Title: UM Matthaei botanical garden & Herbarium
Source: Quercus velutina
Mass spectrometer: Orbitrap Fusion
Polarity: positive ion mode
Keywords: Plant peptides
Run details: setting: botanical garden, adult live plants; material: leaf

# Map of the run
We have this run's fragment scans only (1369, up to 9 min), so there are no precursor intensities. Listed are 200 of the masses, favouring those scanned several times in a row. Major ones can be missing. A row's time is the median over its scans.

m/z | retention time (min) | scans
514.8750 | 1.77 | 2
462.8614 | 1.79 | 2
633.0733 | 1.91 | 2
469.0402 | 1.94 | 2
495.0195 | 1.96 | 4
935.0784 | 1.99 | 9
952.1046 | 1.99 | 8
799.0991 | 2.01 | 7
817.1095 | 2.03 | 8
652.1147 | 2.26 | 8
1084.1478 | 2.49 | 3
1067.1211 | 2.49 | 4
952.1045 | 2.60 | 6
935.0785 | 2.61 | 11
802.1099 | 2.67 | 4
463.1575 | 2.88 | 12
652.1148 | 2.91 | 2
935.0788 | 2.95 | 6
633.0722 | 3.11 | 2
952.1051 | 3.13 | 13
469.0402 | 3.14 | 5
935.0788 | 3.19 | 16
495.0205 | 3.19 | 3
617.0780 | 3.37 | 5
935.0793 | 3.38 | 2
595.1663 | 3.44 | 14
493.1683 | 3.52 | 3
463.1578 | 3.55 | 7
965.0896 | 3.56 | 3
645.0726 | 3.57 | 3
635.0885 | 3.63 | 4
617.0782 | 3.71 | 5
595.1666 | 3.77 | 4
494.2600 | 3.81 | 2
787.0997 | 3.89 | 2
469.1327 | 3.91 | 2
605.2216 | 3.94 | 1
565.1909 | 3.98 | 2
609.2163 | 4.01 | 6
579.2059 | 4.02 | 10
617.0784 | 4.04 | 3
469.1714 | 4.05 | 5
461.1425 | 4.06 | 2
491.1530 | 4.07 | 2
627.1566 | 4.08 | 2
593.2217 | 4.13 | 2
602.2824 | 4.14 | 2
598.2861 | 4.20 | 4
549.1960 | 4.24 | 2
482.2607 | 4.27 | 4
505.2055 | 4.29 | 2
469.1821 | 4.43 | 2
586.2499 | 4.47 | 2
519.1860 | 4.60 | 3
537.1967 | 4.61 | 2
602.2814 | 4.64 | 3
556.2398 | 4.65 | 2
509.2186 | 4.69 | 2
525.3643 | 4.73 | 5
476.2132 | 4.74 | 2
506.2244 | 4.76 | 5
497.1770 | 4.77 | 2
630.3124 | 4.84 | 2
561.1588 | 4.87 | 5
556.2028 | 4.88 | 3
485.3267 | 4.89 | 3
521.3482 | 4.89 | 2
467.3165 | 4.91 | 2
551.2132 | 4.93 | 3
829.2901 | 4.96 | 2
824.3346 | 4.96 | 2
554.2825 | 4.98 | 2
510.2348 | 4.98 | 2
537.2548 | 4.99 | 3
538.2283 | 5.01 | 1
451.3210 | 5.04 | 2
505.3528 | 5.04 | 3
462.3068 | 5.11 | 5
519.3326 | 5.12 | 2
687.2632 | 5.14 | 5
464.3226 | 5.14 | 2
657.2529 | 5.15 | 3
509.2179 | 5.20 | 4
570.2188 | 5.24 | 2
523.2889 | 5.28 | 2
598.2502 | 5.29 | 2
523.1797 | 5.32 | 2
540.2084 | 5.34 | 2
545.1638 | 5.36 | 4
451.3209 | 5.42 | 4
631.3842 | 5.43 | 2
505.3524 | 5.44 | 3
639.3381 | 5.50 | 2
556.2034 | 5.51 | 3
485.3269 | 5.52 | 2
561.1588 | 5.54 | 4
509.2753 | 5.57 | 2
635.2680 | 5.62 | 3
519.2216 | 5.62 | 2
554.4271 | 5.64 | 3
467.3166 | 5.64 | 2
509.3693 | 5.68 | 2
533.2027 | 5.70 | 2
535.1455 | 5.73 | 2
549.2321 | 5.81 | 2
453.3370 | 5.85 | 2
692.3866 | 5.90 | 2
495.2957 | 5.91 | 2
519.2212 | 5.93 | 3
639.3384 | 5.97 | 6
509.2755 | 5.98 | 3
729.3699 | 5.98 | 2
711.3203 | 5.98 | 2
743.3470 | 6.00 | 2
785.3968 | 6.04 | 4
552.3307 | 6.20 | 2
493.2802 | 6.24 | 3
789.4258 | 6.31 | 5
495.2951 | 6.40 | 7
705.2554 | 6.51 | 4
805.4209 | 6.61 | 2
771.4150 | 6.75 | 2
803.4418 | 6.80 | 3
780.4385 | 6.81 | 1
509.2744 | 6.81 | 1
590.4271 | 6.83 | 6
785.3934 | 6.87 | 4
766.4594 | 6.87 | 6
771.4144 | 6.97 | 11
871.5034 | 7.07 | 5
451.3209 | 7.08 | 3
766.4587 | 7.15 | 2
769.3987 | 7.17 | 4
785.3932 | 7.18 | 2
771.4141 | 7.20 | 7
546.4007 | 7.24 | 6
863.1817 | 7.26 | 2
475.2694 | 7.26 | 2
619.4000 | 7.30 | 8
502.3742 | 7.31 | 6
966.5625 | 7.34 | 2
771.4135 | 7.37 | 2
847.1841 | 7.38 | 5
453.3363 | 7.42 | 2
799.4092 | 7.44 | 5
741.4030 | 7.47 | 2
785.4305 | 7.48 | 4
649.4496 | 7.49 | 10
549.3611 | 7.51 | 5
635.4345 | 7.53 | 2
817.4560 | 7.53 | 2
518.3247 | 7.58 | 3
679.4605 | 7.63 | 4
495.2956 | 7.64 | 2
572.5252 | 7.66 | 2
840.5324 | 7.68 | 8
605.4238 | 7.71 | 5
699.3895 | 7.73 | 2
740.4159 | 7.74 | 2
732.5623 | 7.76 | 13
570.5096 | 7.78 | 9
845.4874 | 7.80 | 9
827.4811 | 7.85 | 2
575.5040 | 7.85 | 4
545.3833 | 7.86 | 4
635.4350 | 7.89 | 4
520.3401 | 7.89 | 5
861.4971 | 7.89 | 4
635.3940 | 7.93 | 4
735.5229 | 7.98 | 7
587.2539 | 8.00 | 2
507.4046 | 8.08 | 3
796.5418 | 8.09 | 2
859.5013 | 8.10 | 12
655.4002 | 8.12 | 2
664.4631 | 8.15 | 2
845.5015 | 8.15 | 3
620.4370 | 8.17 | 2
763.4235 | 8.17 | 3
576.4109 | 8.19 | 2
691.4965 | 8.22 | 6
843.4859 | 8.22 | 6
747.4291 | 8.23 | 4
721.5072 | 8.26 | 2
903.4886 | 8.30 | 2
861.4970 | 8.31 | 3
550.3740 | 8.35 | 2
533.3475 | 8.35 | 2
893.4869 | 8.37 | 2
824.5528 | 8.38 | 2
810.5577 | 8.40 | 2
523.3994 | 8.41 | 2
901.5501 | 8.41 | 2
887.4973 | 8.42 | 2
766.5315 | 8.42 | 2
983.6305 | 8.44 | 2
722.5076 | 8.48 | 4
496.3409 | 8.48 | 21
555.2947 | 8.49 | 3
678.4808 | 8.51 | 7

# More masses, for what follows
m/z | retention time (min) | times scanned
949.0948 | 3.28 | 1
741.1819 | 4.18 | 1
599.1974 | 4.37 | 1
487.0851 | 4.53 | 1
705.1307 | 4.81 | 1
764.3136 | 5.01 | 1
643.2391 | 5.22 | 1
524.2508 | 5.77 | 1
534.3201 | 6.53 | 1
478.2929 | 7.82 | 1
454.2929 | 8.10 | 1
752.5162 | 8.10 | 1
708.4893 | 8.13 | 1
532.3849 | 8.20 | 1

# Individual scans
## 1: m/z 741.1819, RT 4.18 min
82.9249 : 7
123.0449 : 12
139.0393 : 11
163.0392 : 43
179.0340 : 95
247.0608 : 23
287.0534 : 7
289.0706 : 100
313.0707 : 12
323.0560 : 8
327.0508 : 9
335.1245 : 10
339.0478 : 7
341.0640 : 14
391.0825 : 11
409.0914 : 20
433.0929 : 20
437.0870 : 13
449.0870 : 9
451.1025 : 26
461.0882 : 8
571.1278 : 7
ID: Likely cinchonain IIa, O=C1CC(c2ccc(O)c(O)c2)c2c(cc(O)c3c2OC(c2ccc(O)c(O)c2)C(O)C3c2c(O)cc(O)c3c2OC(c2ccc(O)c(O)c2)C(O)C3)O1 (C39H32O15, [M+H]+). (p = 0.74). Likely class: Flavonoids.
Peaks:
- 123.0449 C7H7O2+
- 139.0393 C7H7O3+
- 163.0392 C9H7O3+
- 179.0340 C9H7O4+
- 247.0608 C13H11O5+
- 289.0706 C15H13O6+ from *c1c(O)cc(O)c2c1OC(c1ccc(O)c(O)c1)C(O)C2
- 313.0707 C17H13O6+
- 323.0560 C18H11O6+
- 327.0508 C17H11O7+
- 391.0825 C22H15O7+
- 409.0914 C22H17O8+
- 433.0929 C24H17O8+
- 437.0870 C23H17O9+
- 449.0870 C24H17O9+
- 451.1025 C24H19O9+
- 461.0882 C25H17O9+
Chance of each structure for C39H32O15 [M+H]+:
- cinchonain IIa, O=C1CC(c2ccc(O)c(O)c2)c2c(cc(O)c3c2OC(c2ccc(O)c(O)c2)C(O)C3c2c(O)cc(O)c3c2OC(c2ccc(O)c(O)c2)C(O)C3)O1 (74%)
- not listed (26%)

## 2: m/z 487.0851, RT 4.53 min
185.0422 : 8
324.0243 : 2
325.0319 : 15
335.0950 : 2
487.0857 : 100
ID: [M+Na]+ of C21H20O12; a weak lead is Hyperoside, O=c1c(OC2OC(CO)C(O)C(O)C2O)c(-c2ccc(O)c(O)c2)oc2cc(O)cc(O)c12 or something close to it. (p = 0.65).
Peaks:
- 185.0422 C6H10NaO5+
- 324.0243 C15H9NaO7+•
- 325.0319 C15H10NaO7+
- 487.0857 C21H20NaO12+ precursor

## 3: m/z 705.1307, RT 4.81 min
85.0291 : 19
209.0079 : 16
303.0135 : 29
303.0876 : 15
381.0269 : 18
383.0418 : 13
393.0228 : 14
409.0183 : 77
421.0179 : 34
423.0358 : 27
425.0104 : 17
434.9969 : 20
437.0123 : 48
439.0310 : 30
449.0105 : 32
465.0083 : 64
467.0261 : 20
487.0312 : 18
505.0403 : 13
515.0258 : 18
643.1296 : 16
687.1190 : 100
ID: [M+H]+ of C31H28O19; a weak lead is CCOC(=O)C1(O)C(=O)C2=C3C(=O)OC(C2OCC)C2OC(=O)c4c(c(O)c(O)c(O)c4C31)-c1c(cc(O)c(O)c1O)C(=O)OC(CO)C2O or something close to it. (p = 0.58).
Peaks:
- 85.0291 C4H5O2+
- 209.0079 C9H5O6+
- 303.0876 C16H15O6+
- 383.0418 C19H11O9+
- 423.0358 C21H11O10+
- 439.0310 C21H11O11+
- 643.1296 C30H27O16+
- 687.1190 C31H27O18+
Chance of each structure for C31H28O19 [M+H]+:
- CCOC(=O)C1(O)C(=O)C2=C3C(=O)OC(C2OCC)C2OC(=O)c4c(c(O)c(O)c(O)c4C31)-c1c(cc(O)c(O)c1O)C(=O)OC(CO)C2O (41%)
- not listed (59%)

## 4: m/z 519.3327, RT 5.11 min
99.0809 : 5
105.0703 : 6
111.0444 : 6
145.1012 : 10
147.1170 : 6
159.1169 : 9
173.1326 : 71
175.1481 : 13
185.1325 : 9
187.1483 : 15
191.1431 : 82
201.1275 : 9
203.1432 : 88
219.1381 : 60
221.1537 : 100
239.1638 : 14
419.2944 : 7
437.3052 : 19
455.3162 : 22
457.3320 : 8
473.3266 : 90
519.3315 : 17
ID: [M+H]+ of C30H46O7; a weak lead is CC1(C)CCC2(C(=O)O)CCC3(C)C(=CCC4C5(C)CC(O)C(O)C(C)(C(=O)O)C5CCC43C)C2C1O or something close to it. (p = 0.55).
Peaks:
- 99.0809 C6H11O+
- 105.0703 C8H9+
- 111.0444 C6H7O2+
- 145.1012 C11H13+
- 147.1170 C11H15+
- 159.1169 C12H15+
- 173.1326 C13H17+
- 175.1481 C13H19+
- 185.1325 C14H17+
- 187.1483 C14H19+
- 191.1431 C13H19O+
- 201.1275 C14H17O+
- 203.1432 C14H19O+
- 219.1381 C14H19O2+
- 221.1537 C14H21O2+
- 239.1638 C14H23O3+
- 419.2944 C29H39O2+
- 437.3052 C29H41O3+
- 455.3162 C29H43O4+
- 457.3320 C29H45O4+
- 473.3266 C29H45O5+
- 519.3315 C30H47O7+ precursor

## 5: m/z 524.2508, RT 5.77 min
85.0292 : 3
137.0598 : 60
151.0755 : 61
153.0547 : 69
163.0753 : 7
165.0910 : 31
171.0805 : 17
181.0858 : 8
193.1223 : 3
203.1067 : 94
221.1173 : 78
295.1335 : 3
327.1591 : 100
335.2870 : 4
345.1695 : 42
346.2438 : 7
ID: [M+NH4]+ of C26H34O10; a weak lead is COc1cc(C2OC(c3ccc(OC4OC(CO)C(O)C(O)C4O)c(OC)c3)C(C)C2C)ccc1O or something close to it. (p = 0.51). Likely class: Lignan glycosides.
Peaks:
- 137.0598 C8H9O2+
- 151.0755 C9H11O2+
- 153.0547 C8H9O3+
- 163.0753 C10H11O2+
- 165.0910 C10H13O2+
- 171.0805 C12H11O+
- 181.0858 C10H13O3+
- 203.1067 C13H15O2+
- 221.1173 C13H17O3+
- 327.1591 C20H23O4+
- 345.1695 C20H25O5+
Chance of each structure for C26H34O10 [M+NH4]+:
- COc1cc(C2OC(c3ccc(OC4OC(CO)C(O)C(O)C4O)c(OC)c3)C(C)C2C)ccc1O (34%)
- not listed (66%)

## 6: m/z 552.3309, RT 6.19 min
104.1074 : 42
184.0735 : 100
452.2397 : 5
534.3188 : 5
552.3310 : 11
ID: Tentatively the lipid LPC 18:2;O2 (C26H50NO9P, [M+H]+). (p = 0.90).
Peaks:
- 104.1074 C5H14NO+
- 184.0735 C5H15NO4P+
- 452.2397 C20H39NO8P+
- 534.3188 C26H49NO8P+
- 552.3310 C26H51NO9P+ precursor

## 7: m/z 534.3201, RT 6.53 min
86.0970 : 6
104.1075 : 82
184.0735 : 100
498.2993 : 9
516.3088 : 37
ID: Likely the lipid PC 18:2 (C26H48NO8P, [M+H]+). (p = 0.87).
Peaks:
- 86.0970 C5H12N+
- 104.1075 C5H14NO+
- 184.0735 C5H15NO4P+
- 498.2993 C26H45NO6P+
- 516.3088 C26H47NO7P+

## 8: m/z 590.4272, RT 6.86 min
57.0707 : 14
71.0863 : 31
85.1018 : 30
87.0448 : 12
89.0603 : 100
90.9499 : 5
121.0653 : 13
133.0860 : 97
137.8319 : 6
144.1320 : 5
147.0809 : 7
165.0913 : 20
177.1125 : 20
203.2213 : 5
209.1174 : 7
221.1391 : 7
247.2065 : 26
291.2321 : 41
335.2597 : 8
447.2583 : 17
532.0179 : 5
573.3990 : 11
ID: [M+NH4]+ of C31H56O9; a weak lead is CCCCCCCCCc1ccc(OCCOCCOCCOCCOCCOCCOCCOCCO)cc1 or something close to it. (p = 0.53). Likely class: Phenol ethers.
Peaks:
- 57.0707 C4H9+
- 71.0863 C5H11+
- 85.1018 C6H13+
- 87.0448 C4H7O2+
- 121.0653 C8H9O+
- 147.0809 C10H11O+
- 165.0913 C10H13O2+
- 209.1174 C12H17O3+
- 247.2065 C17H27O+
- 291.2321 C19H31O2+
- 447.2583 C22H39O9+
- 573.3990 C31H57O9+
Chance of each structure for C31H56O9 [M+NH4]+:
- CCCCCCCCCc1ccc(OCCOCCOCCOCCOCCOCCOCCOCCO)cc1 (42%)
- CCCCCCC(C)(C)c1ccc(OCCOCCOCCOCCOCCOCCOCCOCCO)cc1 (7%)
- CCC(C)CCC(CC)c1ccc(OCCOCCOCCOCCOCCOCCOCCOCCO)cc1 (3%)
- not listed (48%)

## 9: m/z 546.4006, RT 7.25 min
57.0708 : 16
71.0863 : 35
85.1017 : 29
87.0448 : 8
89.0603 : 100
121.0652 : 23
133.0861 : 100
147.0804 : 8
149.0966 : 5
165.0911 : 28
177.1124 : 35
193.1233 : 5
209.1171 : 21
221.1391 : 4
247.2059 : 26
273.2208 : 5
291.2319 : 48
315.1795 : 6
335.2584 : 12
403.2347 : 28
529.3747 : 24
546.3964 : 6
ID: [M+NH4]+ of C29H52O8; a weak lead is CCCCCCCCCc1ccc(OCCOCCOCCOCCOCCOCCOCCO)cc1 or something close to it. (p = 0.52). Likely class: Benzene and substituted derivatives.
Peaks:
- 57.0708 C4H9+
- 71.0863 C5H11+
- 85.1017 C6H13+
- 87.0448 C4H7O2+
- 121.0652 C8H9O+
- 147.0804 C10H11O+
- 149.0966 C10H13O+
- 165.0911 C10H13O2+
- 193.1233 C12H17O2+
- 209.1171 C12H17O3+
- 247.2059 C17H27O+
- 273.2208 C19H29O+
- 291.2319 C19H31O2+
- 315.1795 C16H27O6+
- 403.2347 C20H35O8+
- 529.3747 C29H53O8+
- 546.3964 C29H56NO8+ precursor
Chance of each structure for C29H52O8 [M+NH4]+:
- CCCCCCCCCc1ccc(OCCOCCOCCOCCOCCOCCOCCO)cc1 (22%)
- CCCCCCC(C)(C)c1ccc(OCCOCCOCCOCCOCCOCCOCCO)cc1 (18%)
- not listed (60%)

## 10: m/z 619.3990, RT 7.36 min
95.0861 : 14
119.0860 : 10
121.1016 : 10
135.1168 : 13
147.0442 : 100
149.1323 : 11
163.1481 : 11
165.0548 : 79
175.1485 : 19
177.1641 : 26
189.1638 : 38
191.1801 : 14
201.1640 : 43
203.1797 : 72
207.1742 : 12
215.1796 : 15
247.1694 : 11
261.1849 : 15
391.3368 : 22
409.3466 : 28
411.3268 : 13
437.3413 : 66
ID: [M+H]+ of C39H54O6; a weak lead is 3-O-cis-Coumaroylmaslinic acid, CC1(C)CCC2(C(=O)O)CCC3(C)C(=CCC4C5(C)CC(O)C(OC(=O)C=Cc6ccc(O)cc6)C(C)(C)C5CCC43C)C2C1 or something close to it. (p = 0.52). Likely class: Prenol lipids.
Peaks:
- 95.0861 C7H11+
- 119.0860 C9H11+
- 121.1016 C9H13+
- 135.1168 C10H15+
- 147.0442 C9H7O2+
- 149.1323 C11H17+
- 163.1481 C12H19+
- 165.0548 C9H9O3+
- 175.1485 C13H19+
- 177.1641 C13H21+
- 189.1638 C14H21+
- 191.1801 C14H23+
- 201.1640 C15H21+
- 203.1797 C15H23+
- 207.1742 C14H23O+
- 215.1796 C16H23+
- 247.1694 C16H23O2+
- 261.1849 C17H25O2+
- 391.3368 C29H43+
- 409.3466 C29H45O+
- 411.3268 C28H43O2+
- 437.3413 C30H45O2+
Chance of each structure for C39H54O6 [M+H]+:
- 3-O-cis-Coumaroylmaslinic acid, CC1(C)CCC2(C(=O)O)CCC3(C)C(=CCC4C5(C)CC(O)C(OC(=O)C=Cc6ccc(O)cc6)C(C)(C)C5CCC43C)C2C1 (17%)
- CC1CCC2(C(=O)O)CCC3(C)C(=CCC4C5(C)CC(O)C(OC(=O)C=Cc6ccc(O)cc6)C(C)(C)C5CCC43C)C2C1C (9%)
- not listed (74%)

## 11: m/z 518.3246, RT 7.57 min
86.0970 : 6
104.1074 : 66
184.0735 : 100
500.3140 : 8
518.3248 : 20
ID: [M+H]+ of LPC 18:3, C26H48NO7P (rule-based lipid annotation).
Peaks:
- 86.0970 C5H12N+
- 104.1074 C5H14NO+
- 184.0735 C5H15NO4P+
- 500.3140 C26H47NO6P+
- 518.3248 C26H49NO7P+ precursor

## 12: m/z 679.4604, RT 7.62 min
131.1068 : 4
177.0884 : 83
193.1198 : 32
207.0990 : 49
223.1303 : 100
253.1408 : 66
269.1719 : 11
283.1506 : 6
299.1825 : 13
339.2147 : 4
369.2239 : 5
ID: Likely PPG (11), CC(O)COC(C)COC(C)COC(C)COC(C)COC(C)COC(C)COC(C)COC(C)COC(C)COC(C)CO (C33H68O12, [M+Na]+). This ion alone may not settle the call. (p = 0.79).
Peaks:
- 269.1719 C13H26NaO4+
- 299.1825 C14H28NaO5+

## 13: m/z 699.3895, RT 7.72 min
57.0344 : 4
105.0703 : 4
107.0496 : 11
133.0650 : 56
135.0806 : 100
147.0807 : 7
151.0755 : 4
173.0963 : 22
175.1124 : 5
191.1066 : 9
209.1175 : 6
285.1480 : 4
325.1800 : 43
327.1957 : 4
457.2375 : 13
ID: [M+H]+ of C43H54O8; a weak lead is CCCCOCC(O)COc1ccc(C(C)(C)c2ccc(OCC(O)COc3ccc(C(C)(C)c4ccc(OCC5CO5)cc4)cc3)cc2)cc1 or something close to it. (p = 0.52).
Peaks:
- 107.0496 C7H7O+
- 133.0650 C9H9O+
- 135.0806 C9H11O+
- 147.0807 C10H11O+
- 151.0755 C9H11O2+
- 173.0963 C12H13O+
- 175.1124 C12H15O+
- 191.1066 C12H15O2+
- 209.1175 C12H17O3+
- 325.1800 C21H25O3+
- 327.1957 C21H27O3+
- 457.2375 C30H33O4+
Chance of each structure for C43H54O8 [M+H]+:
- CCCCOCC(O)COc1ccc(C(C)(C)c2ccc(OCC(O)COc3ccc(C(C)(C)c4ccc(OCC5CO5)cc4)cc3)cc2)cc1 (40%)
- CC(C)COCC(O)COc1ccc(C(C)(C)c2ccc(OCC(O)COc3ccc(C(C)(C)c4ccc(OCC5CO5)cc4)cc3)cc2)cc1 (12%)
- not listed (48%)

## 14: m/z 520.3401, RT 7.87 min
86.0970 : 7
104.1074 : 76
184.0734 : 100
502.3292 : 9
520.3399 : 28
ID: LPC 18:2, C26H50NO7P, [M+H]+; lysophosphatidylcholine by its class-specific fragments.
Peaks:
- 86.0970 C5H12N+
- 104.1074 C5H14NO+
- 184.0734 C5H15NO4P+
- 502.3292 C26H49NO6P+
- 520.3399 C26H51NO7P+ precursor

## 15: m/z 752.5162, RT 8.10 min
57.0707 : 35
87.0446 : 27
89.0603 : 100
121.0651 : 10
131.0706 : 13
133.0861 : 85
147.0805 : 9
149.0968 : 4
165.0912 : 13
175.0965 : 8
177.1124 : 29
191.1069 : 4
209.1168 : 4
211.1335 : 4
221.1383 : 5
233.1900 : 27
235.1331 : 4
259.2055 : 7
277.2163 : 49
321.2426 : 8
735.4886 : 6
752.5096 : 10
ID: [M+NH4]+ of C38H70O13; best candidate, uncertain: CC(C)(C)CC(C)(C)c1ccc(OCCOCCOCCOCCOCCOCCOCCOCCOCCOCCOCCOCCO)cc1. (p = 0.58). Likely class: Benzene and substituted derivatives.
Peaks:
- 57.0707 C4H9+
- 87.0446 C4H7O2+
- 89.0603 C4H9O2+
- 121.0651 C8H9O+
- 131.0706 C6H11O3+
- 133.0861 C6H13O3+
- 147.0805 C10H11O+
- 149.0968 C10H13O+
- 165.0912 C10H13O2+
- 175.0965 C8H15O4+
- 177.1124 C8H17O4+
- 209.1168 C12H17O3+
- 211.1335 C12H19O3+
- 221.1383 C10H21O5+
- 233.1900 C16H25O+
- 259.2055 C18H27O+
- 277.2163 C18H29O2+
- 321.2426 C20H33O3+
- 735.4886 C38H71O13+
- 752.5096 C38H74NO13+ precursor
Chance of each structure for C38H70O13 [M+NH4]+:
- CC(C)(C)CC(C)(C)c1ccc(OCCOCCOCCOCCOCCOCCOCCOCCOCCOCCOCCOCCO)cc1 (58%)
- CCCCCCCCc1ccc(OCCOCCOCCOCCOCCOCCOCCOCCOCCOCCOCCOCCO)cc1 (8%)
- not listed (34%)

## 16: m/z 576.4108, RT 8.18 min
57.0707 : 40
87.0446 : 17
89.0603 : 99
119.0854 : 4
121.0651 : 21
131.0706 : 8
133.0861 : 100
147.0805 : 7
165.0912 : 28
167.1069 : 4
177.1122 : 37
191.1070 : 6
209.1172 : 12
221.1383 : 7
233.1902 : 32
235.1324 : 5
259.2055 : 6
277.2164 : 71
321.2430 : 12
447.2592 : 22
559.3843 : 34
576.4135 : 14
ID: [M+NH4]+ of C30H54O9; best candidate, uncertain: Anapoe-X-114, CC(C)(C)CC(C)(C)c1ccc(OCCOCCOCCOCCOCCOCCOCCOCCO)cc1. (p = 0.54).
Peaks:
- 57.0707 C4H9+
- 87.0446 C4H7O2+
- 89.0603 C4H9O2+
- 121.0651 C8H9O+
- 131.0706 C6H11O3+
- 133.0861 C6H13O3+
- 147.0805 C10H11O+
- 165.0912 C10H13O2+
- 177.1122 C8H17O4+
- 191.1070 C12H15O2+
- 209.1172 C12H17O3+
- 221.1383 C10H21O5+
- 233.1902 C16H25O+
- 235.1324 C14H19O3+
- 259.2055 C18H27O+
- 277.2164 C18H29O2+
- 447.2592 C22H39O9+
- 559.3843 C30H55O9+
- 576.4135 C30H58NO9+ precursor
Chance of each structure for C30H54O9 [M+NH4]+:
- Anapoe-X-114, CC(C)(C)CC(C)(C)c1ccc(OCCOCCOCCOCCOCCOCCOCCOCCO)cc1 (54%)
- CCCCCCCCc1ccc(OCCOCCOCCOCCOCCOCCOCCOCCO)cc1 (11%)
- not listed (35%)

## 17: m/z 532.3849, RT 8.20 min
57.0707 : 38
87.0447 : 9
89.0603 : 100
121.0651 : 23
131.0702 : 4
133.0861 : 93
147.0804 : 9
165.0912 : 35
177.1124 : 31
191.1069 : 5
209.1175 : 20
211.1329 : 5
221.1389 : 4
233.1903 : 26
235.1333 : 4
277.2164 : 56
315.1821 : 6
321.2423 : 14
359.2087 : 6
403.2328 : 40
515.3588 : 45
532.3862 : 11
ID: Likely CC(C)(C)CC(C)(C)c1ccc(OCCOCCOCCOCCOCCOCCOCCO)cc1 (C28H50O8, [M+NH4]+). (p = 0.73).
Peaks:
- 57.0707 C4H9+ from *C(C)(C)C
- 87.0447 C4H7O2+
- 121.0651 C8H9O+
- 131.0702 C6H11O3+
- 147.0804 C10H11O+
- 165.0912 C10H13O2+
- 191.1069 C12H15O2+
- 209.1175 C12H17O3+
- 211.1329 C12H19O3+
- 233.1903 C16H25O+ from *CCOc1ccc(C(C)(C)CC(C)(C)C)cc1
- 277.2164 C18H29O2+ from *CCOCCOc1ccc(C(C)(C)CC(C)(C)C)cc1
- 315.1821 C16H27O6+
- 359.2087 C18H31O7+
- 403.2328 C20H35O8+ from *c1ccc(OCCOCCOCCOCCOCCOCCOCCO)cc1
- 515.3588 C28H51O8+
- 532.3862 C28H54NO8+ precursor
Chance of each structure for C28H50O8 [M+NH4]+:
- CC(C)(C)CC(C)(C)c1ccc(OCCOCCOCCOCCOCCOCCOCCO)cc1 (73%)
- not listed (27%)

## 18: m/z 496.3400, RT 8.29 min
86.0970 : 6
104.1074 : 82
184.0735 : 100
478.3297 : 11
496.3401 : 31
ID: Lipid: LPC 16:0 (C24H50NO7P, [M+H]+).
Peaks:
- 86.0970 C5H12N+
- 104.1074 C5H14NO+
- 184.0735 C5H15NO4P+
- 478.3297 C24H49NO6P+
- 496.3401 C24H51NO7P+ precursor

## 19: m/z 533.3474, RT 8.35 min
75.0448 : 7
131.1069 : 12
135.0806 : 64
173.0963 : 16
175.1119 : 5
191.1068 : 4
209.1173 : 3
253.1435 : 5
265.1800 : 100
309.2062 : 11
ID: Likely CCCCOCCOCC(O)COc1ccc(C(C)(C)c2ccc(OCC(O)COCCCC)cc2)cc1 (C31H48O7, [M+H]+). (p = 0.74).
Peaks:
- 75.0448 C3H7O2+
- 131.1069 C7H15O2+
- 135.0806 C9H11O+
- 173.0963 C12H13O+
- 175.1119 C12H15O+
- 191.1068 C12H15O2+
- 253.1435 C14H21O4+
- 265.1800 C16H25O3+ from *C(C)(C)c1ccc(OCC(O)COCCCC)cc1
- 309.2062 C18H29O4+ from *C(C)(C)c1ccc(OCC(O)COCCOCCCC)cc1
Chance of each structure for C31H48O7 [M+H]+:
- CCCCOCCOCC(O)COc1ccc(C(C)(C)c2ccc(OCC(O)COCCCC)cc2)cc1 (74%)
- not listed (26%)

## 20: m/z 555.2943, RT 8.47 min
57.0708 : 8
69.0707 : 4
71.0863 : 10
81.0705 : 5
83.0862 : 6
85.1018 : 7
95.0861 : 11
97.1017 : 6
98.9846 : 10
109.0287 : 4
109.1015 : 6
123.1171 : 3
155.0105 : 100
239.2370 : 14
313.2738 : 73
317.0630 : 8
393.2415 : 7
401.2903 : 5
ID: [M+H-H2O]+ of LPI 16:0, C25H49O12P. (p = 0.91).
Peaks:
- 57.0708 C4H9+
- 71.0863 C5H11+
- 81.0705 C6H9+
- 83.0862 C6H11+
- 85.1018 C6H13+
- 95.0861 C7H11+
- 97.1017 C7H13+
- 98.9846 H4O4P+
- 109.0287 C6H5O2+
- 109.1015 C8H13+
- 155.0105 C3H8O5P+
- 239.2370 C16H31O+
- 313.2738 C19H37O3+
- 317.0630 C9H18O10P+
- 393.2415 C19H38O6P+
- 401.2903 C22H41O6+

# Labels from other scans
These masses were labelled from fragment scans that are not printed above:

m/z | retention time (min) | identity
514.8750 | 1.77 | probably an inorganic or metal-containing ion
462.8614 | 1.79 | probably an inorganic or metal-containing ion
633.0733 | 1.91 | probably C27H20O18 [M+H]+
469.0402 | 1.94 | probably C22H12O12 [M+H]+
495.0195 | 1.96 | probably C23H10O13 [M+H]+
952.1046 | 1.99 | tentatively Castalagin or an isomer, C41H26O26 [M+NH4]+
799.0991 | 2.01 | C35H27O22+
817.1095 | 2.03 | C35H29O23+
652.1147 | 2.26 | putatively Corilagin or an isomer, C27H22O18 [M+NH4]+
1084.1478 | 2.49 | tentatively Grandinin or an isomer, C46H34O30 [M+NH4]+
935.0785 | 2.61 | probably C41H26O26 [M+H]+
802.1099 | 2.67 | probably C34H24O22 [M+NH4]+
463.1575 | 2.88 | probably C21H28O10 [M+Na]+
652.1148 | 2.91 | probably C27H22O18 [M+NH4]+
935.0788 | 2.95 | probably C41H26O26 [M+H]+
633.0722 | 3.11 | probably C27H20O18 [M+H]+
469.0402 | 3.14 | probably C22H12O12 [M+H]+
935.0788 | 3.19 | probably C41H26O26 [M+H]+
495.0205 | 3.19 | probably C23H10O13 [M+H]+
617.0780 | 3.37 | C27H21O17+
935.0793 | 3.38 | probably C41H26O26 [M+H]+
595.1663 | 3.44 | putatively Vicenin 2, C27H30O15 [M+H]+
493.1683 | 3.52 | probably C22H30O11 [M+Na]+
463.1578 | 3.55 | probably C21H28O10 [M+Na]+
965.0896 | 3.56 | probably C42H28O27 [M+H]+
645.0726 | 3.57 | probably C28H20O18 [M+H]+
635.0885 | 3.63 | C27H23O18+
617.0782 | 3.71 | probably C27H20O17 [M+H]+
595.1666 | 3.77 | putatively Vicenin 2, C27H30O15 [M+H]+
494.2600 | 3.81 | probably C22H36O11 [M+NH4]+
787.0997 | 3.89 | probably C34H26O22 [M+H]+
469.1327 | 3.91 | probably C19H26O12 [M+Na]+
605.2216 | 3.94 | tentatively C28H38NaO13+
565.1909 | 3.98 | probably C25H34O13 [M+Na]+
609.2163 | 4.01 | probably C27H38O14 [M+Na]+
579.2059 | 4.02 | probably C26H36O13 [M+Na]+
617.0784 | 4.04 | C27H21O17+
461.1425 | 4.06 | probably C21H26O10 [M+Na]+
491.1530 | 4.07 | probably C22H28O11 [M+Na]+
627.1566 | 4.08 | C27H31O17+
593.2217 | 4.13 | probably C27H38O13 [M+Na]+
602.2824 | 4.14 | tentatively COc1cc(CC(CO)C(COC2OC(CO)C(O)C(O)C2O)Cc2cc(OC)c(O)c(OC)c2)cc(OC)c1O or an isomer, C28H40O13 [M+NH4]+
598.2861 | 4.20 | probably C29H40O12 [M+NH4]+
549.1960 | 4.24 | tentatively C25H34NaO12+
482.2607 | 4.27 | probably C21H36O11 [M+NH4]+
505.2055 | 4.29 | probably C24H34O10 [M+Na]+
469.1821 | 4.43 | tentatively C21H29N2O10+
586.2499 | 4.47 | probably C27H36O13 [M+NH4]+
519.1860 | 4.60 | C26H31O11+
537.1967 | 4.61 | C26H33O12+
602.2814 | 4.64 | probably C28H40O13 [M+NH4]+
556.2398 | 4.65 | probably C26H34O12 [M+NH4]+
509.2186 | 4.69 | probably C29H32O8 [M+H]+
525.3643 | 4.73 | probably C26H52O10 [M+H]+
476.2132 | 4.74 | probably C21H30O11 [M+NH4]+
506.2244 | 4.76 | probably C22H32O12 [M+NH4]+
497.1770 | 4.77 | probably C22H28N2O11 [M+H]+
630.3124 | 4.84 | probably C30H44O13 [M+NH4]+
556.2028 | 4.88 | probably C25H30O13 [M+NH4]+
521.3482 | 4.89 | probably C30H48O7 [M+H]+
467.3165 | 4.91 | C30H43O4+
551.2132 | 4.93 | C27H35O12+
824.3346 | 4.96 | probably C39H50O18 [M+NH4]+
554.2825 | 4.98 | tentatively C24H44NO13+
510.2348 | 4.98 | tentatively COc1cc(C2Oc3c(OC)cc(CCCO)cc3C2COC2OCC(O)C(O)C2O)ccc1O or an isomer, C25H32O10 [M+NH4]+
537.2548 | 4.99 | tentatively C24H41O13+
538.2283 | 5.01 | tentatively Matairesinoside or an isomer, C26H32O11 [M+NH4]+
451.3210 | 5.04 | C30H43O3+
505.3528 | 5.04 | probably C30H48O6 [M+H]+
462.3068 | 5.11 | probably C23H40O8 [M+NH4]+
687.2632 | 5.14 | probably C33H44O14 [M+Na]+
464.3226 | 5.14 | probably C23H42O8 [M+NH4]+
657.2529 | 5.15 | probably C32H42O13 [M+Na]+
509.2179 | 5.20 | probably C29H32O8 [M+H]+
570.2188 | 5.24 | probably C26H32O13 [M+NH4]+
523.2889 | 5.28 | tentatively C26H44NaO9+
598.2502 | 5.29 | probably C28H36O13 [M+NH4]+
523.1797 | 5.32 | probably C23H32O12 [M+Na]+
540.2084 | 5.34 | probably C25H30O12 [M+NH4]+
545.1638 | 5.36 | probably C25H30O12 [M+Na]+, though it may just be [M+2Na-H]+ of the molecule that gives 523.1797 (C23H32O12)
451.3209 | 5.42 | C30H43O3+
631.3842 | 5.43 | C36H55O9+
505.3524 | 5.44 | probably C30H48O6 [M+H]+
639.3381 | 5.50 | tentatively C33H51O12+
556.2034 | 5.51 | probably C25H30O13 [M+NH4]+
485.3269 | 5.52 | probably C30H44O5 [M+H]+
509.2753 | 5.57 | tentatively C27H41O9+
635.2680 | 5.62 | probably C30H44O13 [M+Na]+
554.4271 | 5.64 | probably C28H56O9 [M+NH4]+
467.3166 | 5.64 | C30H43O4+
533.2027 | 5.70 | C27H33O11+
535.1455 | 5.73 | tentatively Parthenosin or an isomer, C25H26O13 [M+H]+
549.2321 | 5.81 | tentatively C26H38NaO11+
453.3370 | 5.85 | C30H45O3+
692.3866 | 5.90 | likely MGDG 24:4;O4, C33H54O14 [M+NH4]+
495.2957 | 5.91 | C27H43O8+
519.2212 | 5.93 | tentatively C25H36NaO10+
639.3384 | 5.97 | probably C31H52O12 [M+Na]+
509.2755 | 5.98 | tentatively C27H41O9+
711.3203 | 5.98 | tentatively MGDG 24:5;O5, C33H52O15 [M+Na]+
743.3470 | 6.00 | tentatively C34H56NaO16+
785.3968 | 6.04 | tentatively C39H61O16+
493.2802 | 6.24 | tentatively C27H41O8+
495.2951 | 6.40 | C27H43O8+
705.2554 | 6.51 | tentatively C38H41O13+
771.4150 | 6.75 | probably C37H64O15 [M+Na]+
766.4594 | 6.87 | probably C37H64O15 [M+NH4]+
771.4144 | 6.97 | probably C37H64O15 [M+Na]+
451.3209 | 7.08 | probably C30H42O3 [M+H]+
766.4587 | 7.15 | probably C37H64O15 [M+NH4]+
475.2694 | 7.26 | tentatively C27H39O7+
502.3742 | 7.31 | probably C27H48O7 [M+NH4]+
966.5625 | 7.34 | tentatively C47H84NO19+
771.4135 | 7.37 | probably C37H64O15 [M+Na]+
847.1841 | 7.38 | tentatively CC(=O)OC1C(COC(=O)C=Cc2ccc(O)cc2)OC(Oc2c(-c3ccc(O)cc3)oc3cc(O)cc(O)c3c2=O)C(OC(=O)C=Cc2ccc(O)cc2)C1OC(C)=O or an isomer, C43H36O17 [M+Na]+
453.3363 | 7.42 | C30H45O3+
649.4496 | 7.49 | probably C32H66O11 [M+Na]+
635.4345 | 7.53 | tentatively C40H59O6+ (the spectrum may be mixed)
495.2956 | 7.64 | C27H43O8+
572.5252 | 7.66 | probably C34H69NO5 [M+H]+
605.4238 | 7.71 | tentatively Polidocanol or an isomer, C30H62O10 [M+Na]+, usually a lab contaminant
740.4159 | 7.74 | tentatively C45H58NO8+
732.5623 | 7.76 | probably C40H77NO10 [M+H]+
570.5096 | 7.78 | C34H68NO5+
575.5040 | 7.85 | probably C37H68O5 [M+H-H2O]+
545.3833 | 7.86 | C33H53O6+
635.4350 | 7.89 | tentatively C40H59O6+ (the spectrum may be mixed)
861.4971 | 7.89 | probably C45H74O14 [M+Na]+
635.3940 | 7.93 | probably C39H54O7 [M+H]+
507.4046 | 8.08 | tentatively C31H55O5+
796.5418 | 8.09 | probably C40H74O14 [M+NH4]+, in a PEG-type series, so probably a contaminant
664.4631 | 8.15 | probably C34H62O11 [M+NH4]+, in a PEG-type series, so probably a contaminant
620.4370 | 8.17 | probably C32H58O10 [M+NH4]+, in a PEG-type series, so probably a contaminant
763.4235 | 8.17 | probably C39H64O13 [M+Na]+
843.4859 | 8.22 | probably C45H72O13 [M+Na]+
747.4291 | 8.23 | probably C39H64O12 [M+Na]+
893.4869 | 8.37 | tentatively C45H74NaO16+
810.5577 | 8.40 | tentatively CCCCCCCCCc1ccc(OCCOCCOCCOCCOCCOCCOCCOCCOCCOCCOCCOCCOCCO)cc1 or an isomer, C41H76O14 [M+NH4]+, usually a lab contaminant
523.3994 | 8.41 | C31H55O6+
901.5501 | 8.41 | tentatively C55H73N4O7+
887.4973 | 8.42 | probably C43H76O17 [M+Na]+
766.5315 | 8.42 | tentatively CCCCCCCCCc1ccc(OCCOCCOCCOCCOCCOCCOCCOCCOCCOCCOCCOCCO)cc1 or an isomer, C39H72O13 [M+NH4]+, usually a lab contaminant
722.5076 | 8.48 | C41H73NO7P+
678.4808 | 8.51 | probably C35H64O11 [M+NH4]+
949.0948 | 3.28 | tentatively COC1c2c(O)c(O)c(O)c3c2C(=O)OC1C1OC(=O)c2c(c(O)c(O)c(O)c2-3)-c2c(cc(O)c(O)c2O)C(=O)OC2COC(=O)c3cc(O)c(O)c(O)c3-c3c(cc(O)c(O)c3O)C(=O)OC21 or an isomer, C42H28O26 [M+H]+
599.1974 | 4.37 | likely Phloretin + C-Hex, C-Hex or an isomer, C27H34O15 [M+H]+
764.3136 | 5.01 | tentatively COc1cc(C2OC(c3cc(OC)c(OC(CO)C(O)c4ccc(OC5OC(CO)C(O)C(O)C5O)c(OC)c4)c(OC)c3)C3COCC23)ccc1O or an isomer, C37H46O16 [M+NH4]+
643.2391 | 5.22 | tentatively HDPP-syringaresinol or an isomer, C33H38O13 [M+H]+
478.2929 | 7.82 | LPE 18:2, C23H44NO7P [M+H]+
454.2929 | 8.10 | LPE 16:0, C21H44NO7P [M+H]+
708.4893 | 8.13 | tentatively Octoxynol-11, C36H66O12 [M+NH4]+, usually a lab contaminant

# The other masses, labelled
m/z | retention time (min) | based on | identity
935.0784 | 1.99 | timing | probably [M+H]+ of the molecule that gives 952.1046 (tentatively Castalagin or an isomer)
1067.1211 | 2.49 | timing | probably [M+H]+ of the molecule that gives 1084.1478 (tentatively Grandinin or an isomer)
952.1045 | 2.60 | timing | probably [M+NH4]+ of the molecule that gives 935.0785 (C41H26O26)
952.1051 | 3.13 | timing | probably [M+NH4]+ of the molecule that gives 935.0788 (C41H26O26)
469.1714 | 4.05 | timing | probably [M+H]+ of the molecule that gives 491.1530 (C22H28O11)
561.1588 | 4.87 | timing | probably [M+Na]+ of the molecule that gives 556.2028 (C25H30O13)
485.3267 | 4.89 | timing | probably [M+H-2H2O]+ of the molecule that gives 521.3482 (C30H48O7)
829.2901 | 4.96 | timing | probably [M+Na]+ of the molecule that gives 824.3346 (C39H50O18)
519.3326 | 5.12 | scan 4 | tentatively CC1(C)CCC2(C(=O)O)CCC3(C)C(=CCC4C5(C)CC(O)C(O)C(C)(C(=O)O)C5CCC43C)C2C1O or an isomer, C30H46O7 [M+H]+
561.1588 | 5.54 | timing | probably [M+Na]+ of the molecule that gives 556.2034 (C25H30O13)
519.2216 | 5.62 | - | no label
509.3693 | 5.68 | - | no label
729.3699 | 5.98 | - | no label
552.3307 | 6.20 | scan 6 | tentatively LPC 18:2;O2, C26H50NO9P [M+H]+
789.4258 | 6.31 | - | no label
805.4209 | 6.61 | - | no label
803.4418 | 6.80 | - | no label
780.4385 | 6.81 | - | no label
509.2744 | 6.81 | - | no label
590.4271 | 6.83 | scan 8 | tentatively CCCCCCCCCc1ccc(OCCOCCOCCOCCOCCOCCOCCOCCO)cc1 or an isomer, C31H56O9 [M+NH4]+, usually a lab contaminant
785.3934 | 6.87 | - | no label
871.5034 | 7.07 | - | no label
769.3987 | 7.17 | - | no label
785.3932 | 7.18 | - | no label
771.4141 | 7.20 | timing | probably [M+Na]+ of the molecule that gives 766.4587 (C37H64O15)
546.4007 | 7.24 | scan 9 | tentatively CCCCCCCCCc1ccc(OCCOCCOCCOCCOCCOCCOCCO)cc1 or an isomer, C29H52O8 [M+NH4]+, usually a lab contaminant
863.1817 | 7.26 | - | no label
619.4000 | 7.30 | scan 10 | tentatively 3-O-cis-Coumaroylmaslinic acid or an isomer, C39H54O6 [M+H]+
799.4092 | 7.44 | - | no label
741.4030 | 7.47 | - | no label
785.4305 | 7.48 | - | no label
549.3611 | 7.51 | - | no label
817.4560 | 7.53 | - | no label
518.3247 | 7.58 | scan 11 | LPC 18:3, C26H48NO7P [M+H]+
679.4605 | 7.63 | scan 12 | likely PPG (11), C33H68O12 [M+Na]+, usually a lab contaminant
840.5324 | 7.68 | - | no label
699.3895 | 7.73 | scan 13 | tentatively CCCCOCC(O)COc1ccc(C(C)(C)c2ccc(OCC(O)COc3ccc(C(C)(C)c4ccc(OCC5CO5)cc4)cc3)cc2)cc1 or an isomer, C43H54O8 [M+H]+
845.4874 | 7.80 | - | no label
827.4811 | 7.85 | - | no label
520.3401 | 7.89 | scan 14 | LPC 18:2, C26H50NO7P [M+H]+
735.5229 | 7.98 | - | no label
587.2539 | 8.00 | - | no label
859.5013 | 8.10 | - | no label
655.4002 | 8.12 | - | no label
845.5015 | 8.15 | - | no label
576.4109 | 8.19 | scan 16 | tentatively Anapoe-X-114, C30H54O9 [M+NH4]+, usually a lab contaminant
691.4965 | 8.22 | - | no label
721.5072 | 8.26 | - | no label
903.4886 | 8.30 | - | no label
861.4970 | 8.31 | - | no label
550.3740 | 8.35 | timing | probably [M+NH4]+ of the molecule that gives 533.3475 (C31H48O7), usually a lab contaminant
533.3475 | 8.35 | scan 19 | likely CCCCOCCOCC(O)COc1ccc(C(C)(C)c2ccc(OCC(O)COCCCC)cc2)cc1, C31H48O7 [M+H]+, usually a lab contaminant
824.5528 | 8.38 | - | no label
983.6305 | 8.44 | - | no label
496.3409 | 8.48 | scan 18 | LPC 16:0, C24H50NO7P [M+H]+
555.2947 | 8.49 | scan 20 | LPI 16:0, C25H49O12P [M+H-H2O]+
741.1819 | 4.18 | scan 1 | likely cinchonain IIa, C39H32O15 [M+H]+
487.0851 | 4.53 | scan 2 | tentatively Hyperoside or an isomer, C21H20O12 [M+Na]+
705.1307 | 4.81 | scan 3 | tentatively CCOC(=O)C1(O)C(=O)C2=C3C(=O)OC(C2OCC)C2OC(=O)c4c(c(O)c(O)c(O)c4C31)-c1c(cc(O)c(O)c1O)C(=O)OC(CO)C2O or an isomer, C31H28O19 [M+H]+
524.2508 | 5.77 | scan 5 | tentatively COc1cc(C2OC(c3ccc(OC4OC(CO)C(O)C(O)C4O)c(OC)c3)C(C)C2C)ccc1O or an isomer, C26H34O10 [M+NH4]+
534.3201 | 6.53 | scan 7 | likely PC 18:2, C26H48NO8P [M+H]+
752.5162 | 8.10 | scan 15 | tentatively CC(C)(C)CC(C)(C)c1ccc(OCCOCCOCCOCCOCCOCCOCCOCCOCCOCCOCCOCCO)cc1, C38H70O13 [M+NH4]+, usually a lab contaminant
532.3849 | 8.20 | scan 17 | likely CC(C)(C)CC(C)(C)c1ccc(OCCOCCOCCOCCOCCOCCOCCO)cc1, C28H50O8 [M+NH4]+, usually a lab contaminant

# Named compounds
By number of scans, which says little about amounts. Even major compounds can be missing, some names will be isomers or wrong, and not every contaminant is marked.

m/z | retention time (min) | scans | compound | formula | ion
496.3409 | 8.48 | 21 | LPC 16:0 | C24H50NO7P | [M+H]+
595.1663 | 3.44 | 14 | putatively Vicenin 2 | C27H30O15 | [M+H]+
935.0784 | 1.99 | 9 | tentatively Castalagin or an isomer | C41H26O26 | probably [M+H]+
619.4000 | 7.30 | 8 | tentatively 3-O-cis-Coumaroylmaslinic acid or an isomer | C39H54O6 | [M+H]+
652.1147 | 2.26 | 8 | putatively Corilagin or an isomer | C27H22O18 | [M+NH4]+
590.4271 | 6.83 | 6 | tentatively CCCCCCCCCc1ccc(OCCOCCOCCOCCOCCOCCOCCOCCO)cc1 or an isomer, usually a lab contaminant | C31H56O9 | [M+NH4]+
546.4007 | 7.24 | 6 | tentatively CCCCCCCCCc1ccc(OCCOCCOCCOCCOCCOCCOCCO)cc1 or an isomer, usually a lab contaminant | C29H52O8 | [M+NH4]+
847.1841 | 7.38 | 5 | tentatively CC(=O)OC1C(COC(=O)C=Cc2ccc(O)cc2)OC(Oc2c(-c3ccc(O)cc3)oc3cc(O)cc(O)c3c2=O)C(OC(=O)C=Cc2ccc(O)cc2)C1OC(C)=O or an isomer | C43H36O17 | [M+Na]+
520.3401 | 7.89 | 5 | LPC 18:2 | C26H50NO7P | [M+H]+
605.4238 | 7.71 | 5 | tentatively Polidocanol or an isomer, usually a lab contaminant | C30H62O10 | [M+Na]+
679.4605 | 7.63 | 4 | likely PPG (11), usually a lab contaminant | C33H68O12 | [M+Na]+
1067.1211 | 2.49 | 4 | tentatively Grandinin or an isomer | C46H34O30 | probably [M+H]+
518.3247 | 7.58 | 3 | LPC 18:3 | C26H48NO7P | [M+H]+
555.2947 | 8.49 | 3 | LPI 16:0 | C25H49O12P | [M+H-H2O]+
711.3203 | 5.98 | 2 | tentatively MGDG 24:5;O5 | C33H52O15 | [M+Na]+
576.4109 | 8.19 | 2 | tentatively Anapoe-X-114, usually a lab contaminant | C30H54O9 | [M+NH4]+
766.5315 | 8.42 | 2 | tentatively CCCCCCCCCc1ccc(OCCOCCOCCOCCOCCOCCOCCOCCOCCOCCOCCOCCO)cc1 or an isomer, usually a lab contaminant | C39H72O13 | [M+NH4]+
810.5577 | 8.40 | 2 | tentatively CCCCCCCCCc1ccc(OCCOCCOCCOCCOCCOCCOCCOCCOCCOCCOCCOCCOCCO)cc1 or an isomer, usually a lab contaminant | C41H76O14 | [M+NH4]+
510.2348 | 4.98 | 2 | tentatively COc1cc(C2Oc3c(OC)cc(CCCO)cc3C2COC2OCC(O)C(O)C2O)ccc1O or an isomer | C25H32O10 | [M+NH4]+
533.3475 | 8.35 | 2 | likely CCCCOCCOCC(O)COc1ccc(C(C)(C)c2ccc(OCC(O)COCCCC)cc2)cc1, usually a lab contaminant | C31H48O7 | [M+H]+
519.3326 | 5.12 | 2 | tentatively CC1(C)CCC2(C(=O)O)CCC3(C)C(=CCC4C5(C)CC(O)C(O)C(C)(C(=O)O)C5CCC43C)C2C1O or an isomer | C30H46O7 | [M+H]+
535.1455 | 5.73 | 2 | tentatively Parthenosin or an isomer | C25H26O13 | [M+H]+
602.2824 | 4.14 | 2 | tentatively COc1cc(CC(CO)C(COC2OC(CO)C(O)C(O)C2O)Cc2cc(OC)c(O)c(OC)c2)cc(OC)c1O or an isomer | C28H40O13 | [M+NH4]+
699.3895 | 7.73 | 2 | tentatively CCCCOCC(O)COc1ccc(C(C)(C)c2ccc(OCC(O)COc3ccc(C(C)(C)c4ccc(OCC5CO5)cc4)cc3)cc2)cc1 or an isomer | C43H54O8 | [M+H]+
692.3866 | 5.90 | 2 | likely MGDG 24:4;O4 | C33H54O14 | [M+NH4]+
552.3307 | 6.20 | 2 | tentatively LPC 18:2;O2 | C26H50NO9P | [M+H]+
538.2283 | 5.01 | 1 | tentatively Matairesinoside or an isomer | C26H32O11 | [M+NH4]+
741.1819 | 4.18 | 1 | likely cinchonain IIa | C39H32O15 | [M+H]+
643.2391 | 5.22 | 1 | tentatively HDPP-syringaresinol or an isomer | C33H38O13 | [M+H]+
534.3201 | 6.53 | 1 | likely PC 18:2 | C26H48NO8P | [M+H]+
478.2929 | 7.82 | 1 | LPE 18:2 | C23H44NO7P | [M+H]+
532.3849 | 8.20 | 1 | likely CC(C)(C)CC(C)(C)c1ccc(OCCOCCOCCOCCOCCOCCOCCO)cc1, usually a lab contaminant | C28H50O8 | [M+NH4]+
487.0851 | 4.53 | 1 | tentatively Hyperoside or an isomer | C21H20O12 | [M+Na]+
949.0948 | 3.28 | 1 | tentatively COC1c2c(O)c(O)c(O)c3c2C(=O)OC1C1OC(=O)c2c(c(O)c(O)c(O)c2-3)-c2c(cc(O)c(O)c2O)C(=O)OC2COC(=O)c3cc(O)c(O)c(O)c3-c3c(cc(O)c(O)c3O)C(=O)OC21 or an isomer | C42H28O26 | [M+H]+
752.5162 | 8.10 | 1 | tentatively CC(C)(C)CC(C)(C)c1ccc(OCCOCCOCCOCCOCCOCCOCCOCCOCCOCCOCCOCCO)cc1, usually a lab contaminant | C38H70O13 | [M+NH4]+
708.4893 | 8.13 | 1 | tentatively Octoxynol-11, usually a lab contaminant | C36H66O12 | [M+NH4]+
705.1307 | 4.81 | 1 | tentatively CCOC(=O)C1(O)C(=O)C2=C3C(=O)OC(C2OCC)C2OC(=O)c4c(c(O)c(O)c(O)c4C31)-c1c(cc(O)c(O)c1O)C(=O)OC(CO)C2O or an isomer | C31H28O19 | [M+H]+
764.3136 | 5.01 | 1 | tentatively COc1cc(C2OC(c3cc(OC)c(OC(CO)C(O)c4ccc(OC5OC(CO)C(O)C(O)C5O)c(OC)c4)c(OC)c3)C3COCC23)ccc1O or an isomer | C37H46O16 | [M+NH4]+
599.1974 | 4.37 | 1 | likely Phloretin + C-Hex, C-Hex or an isomer | C27H34O15 | [M+H]+
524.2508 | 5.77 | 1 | tentatively COc1cc(C2OC(c3ccc(OC4OC(CO)C(O)C(O)C4O)c(OC)c3)C(C)C2C)ccc1O or an isomer | C26H34O10 | [M+NH4]+
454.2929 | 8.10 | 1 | LPE 16:0 | C21H44NO7P | [M+H]+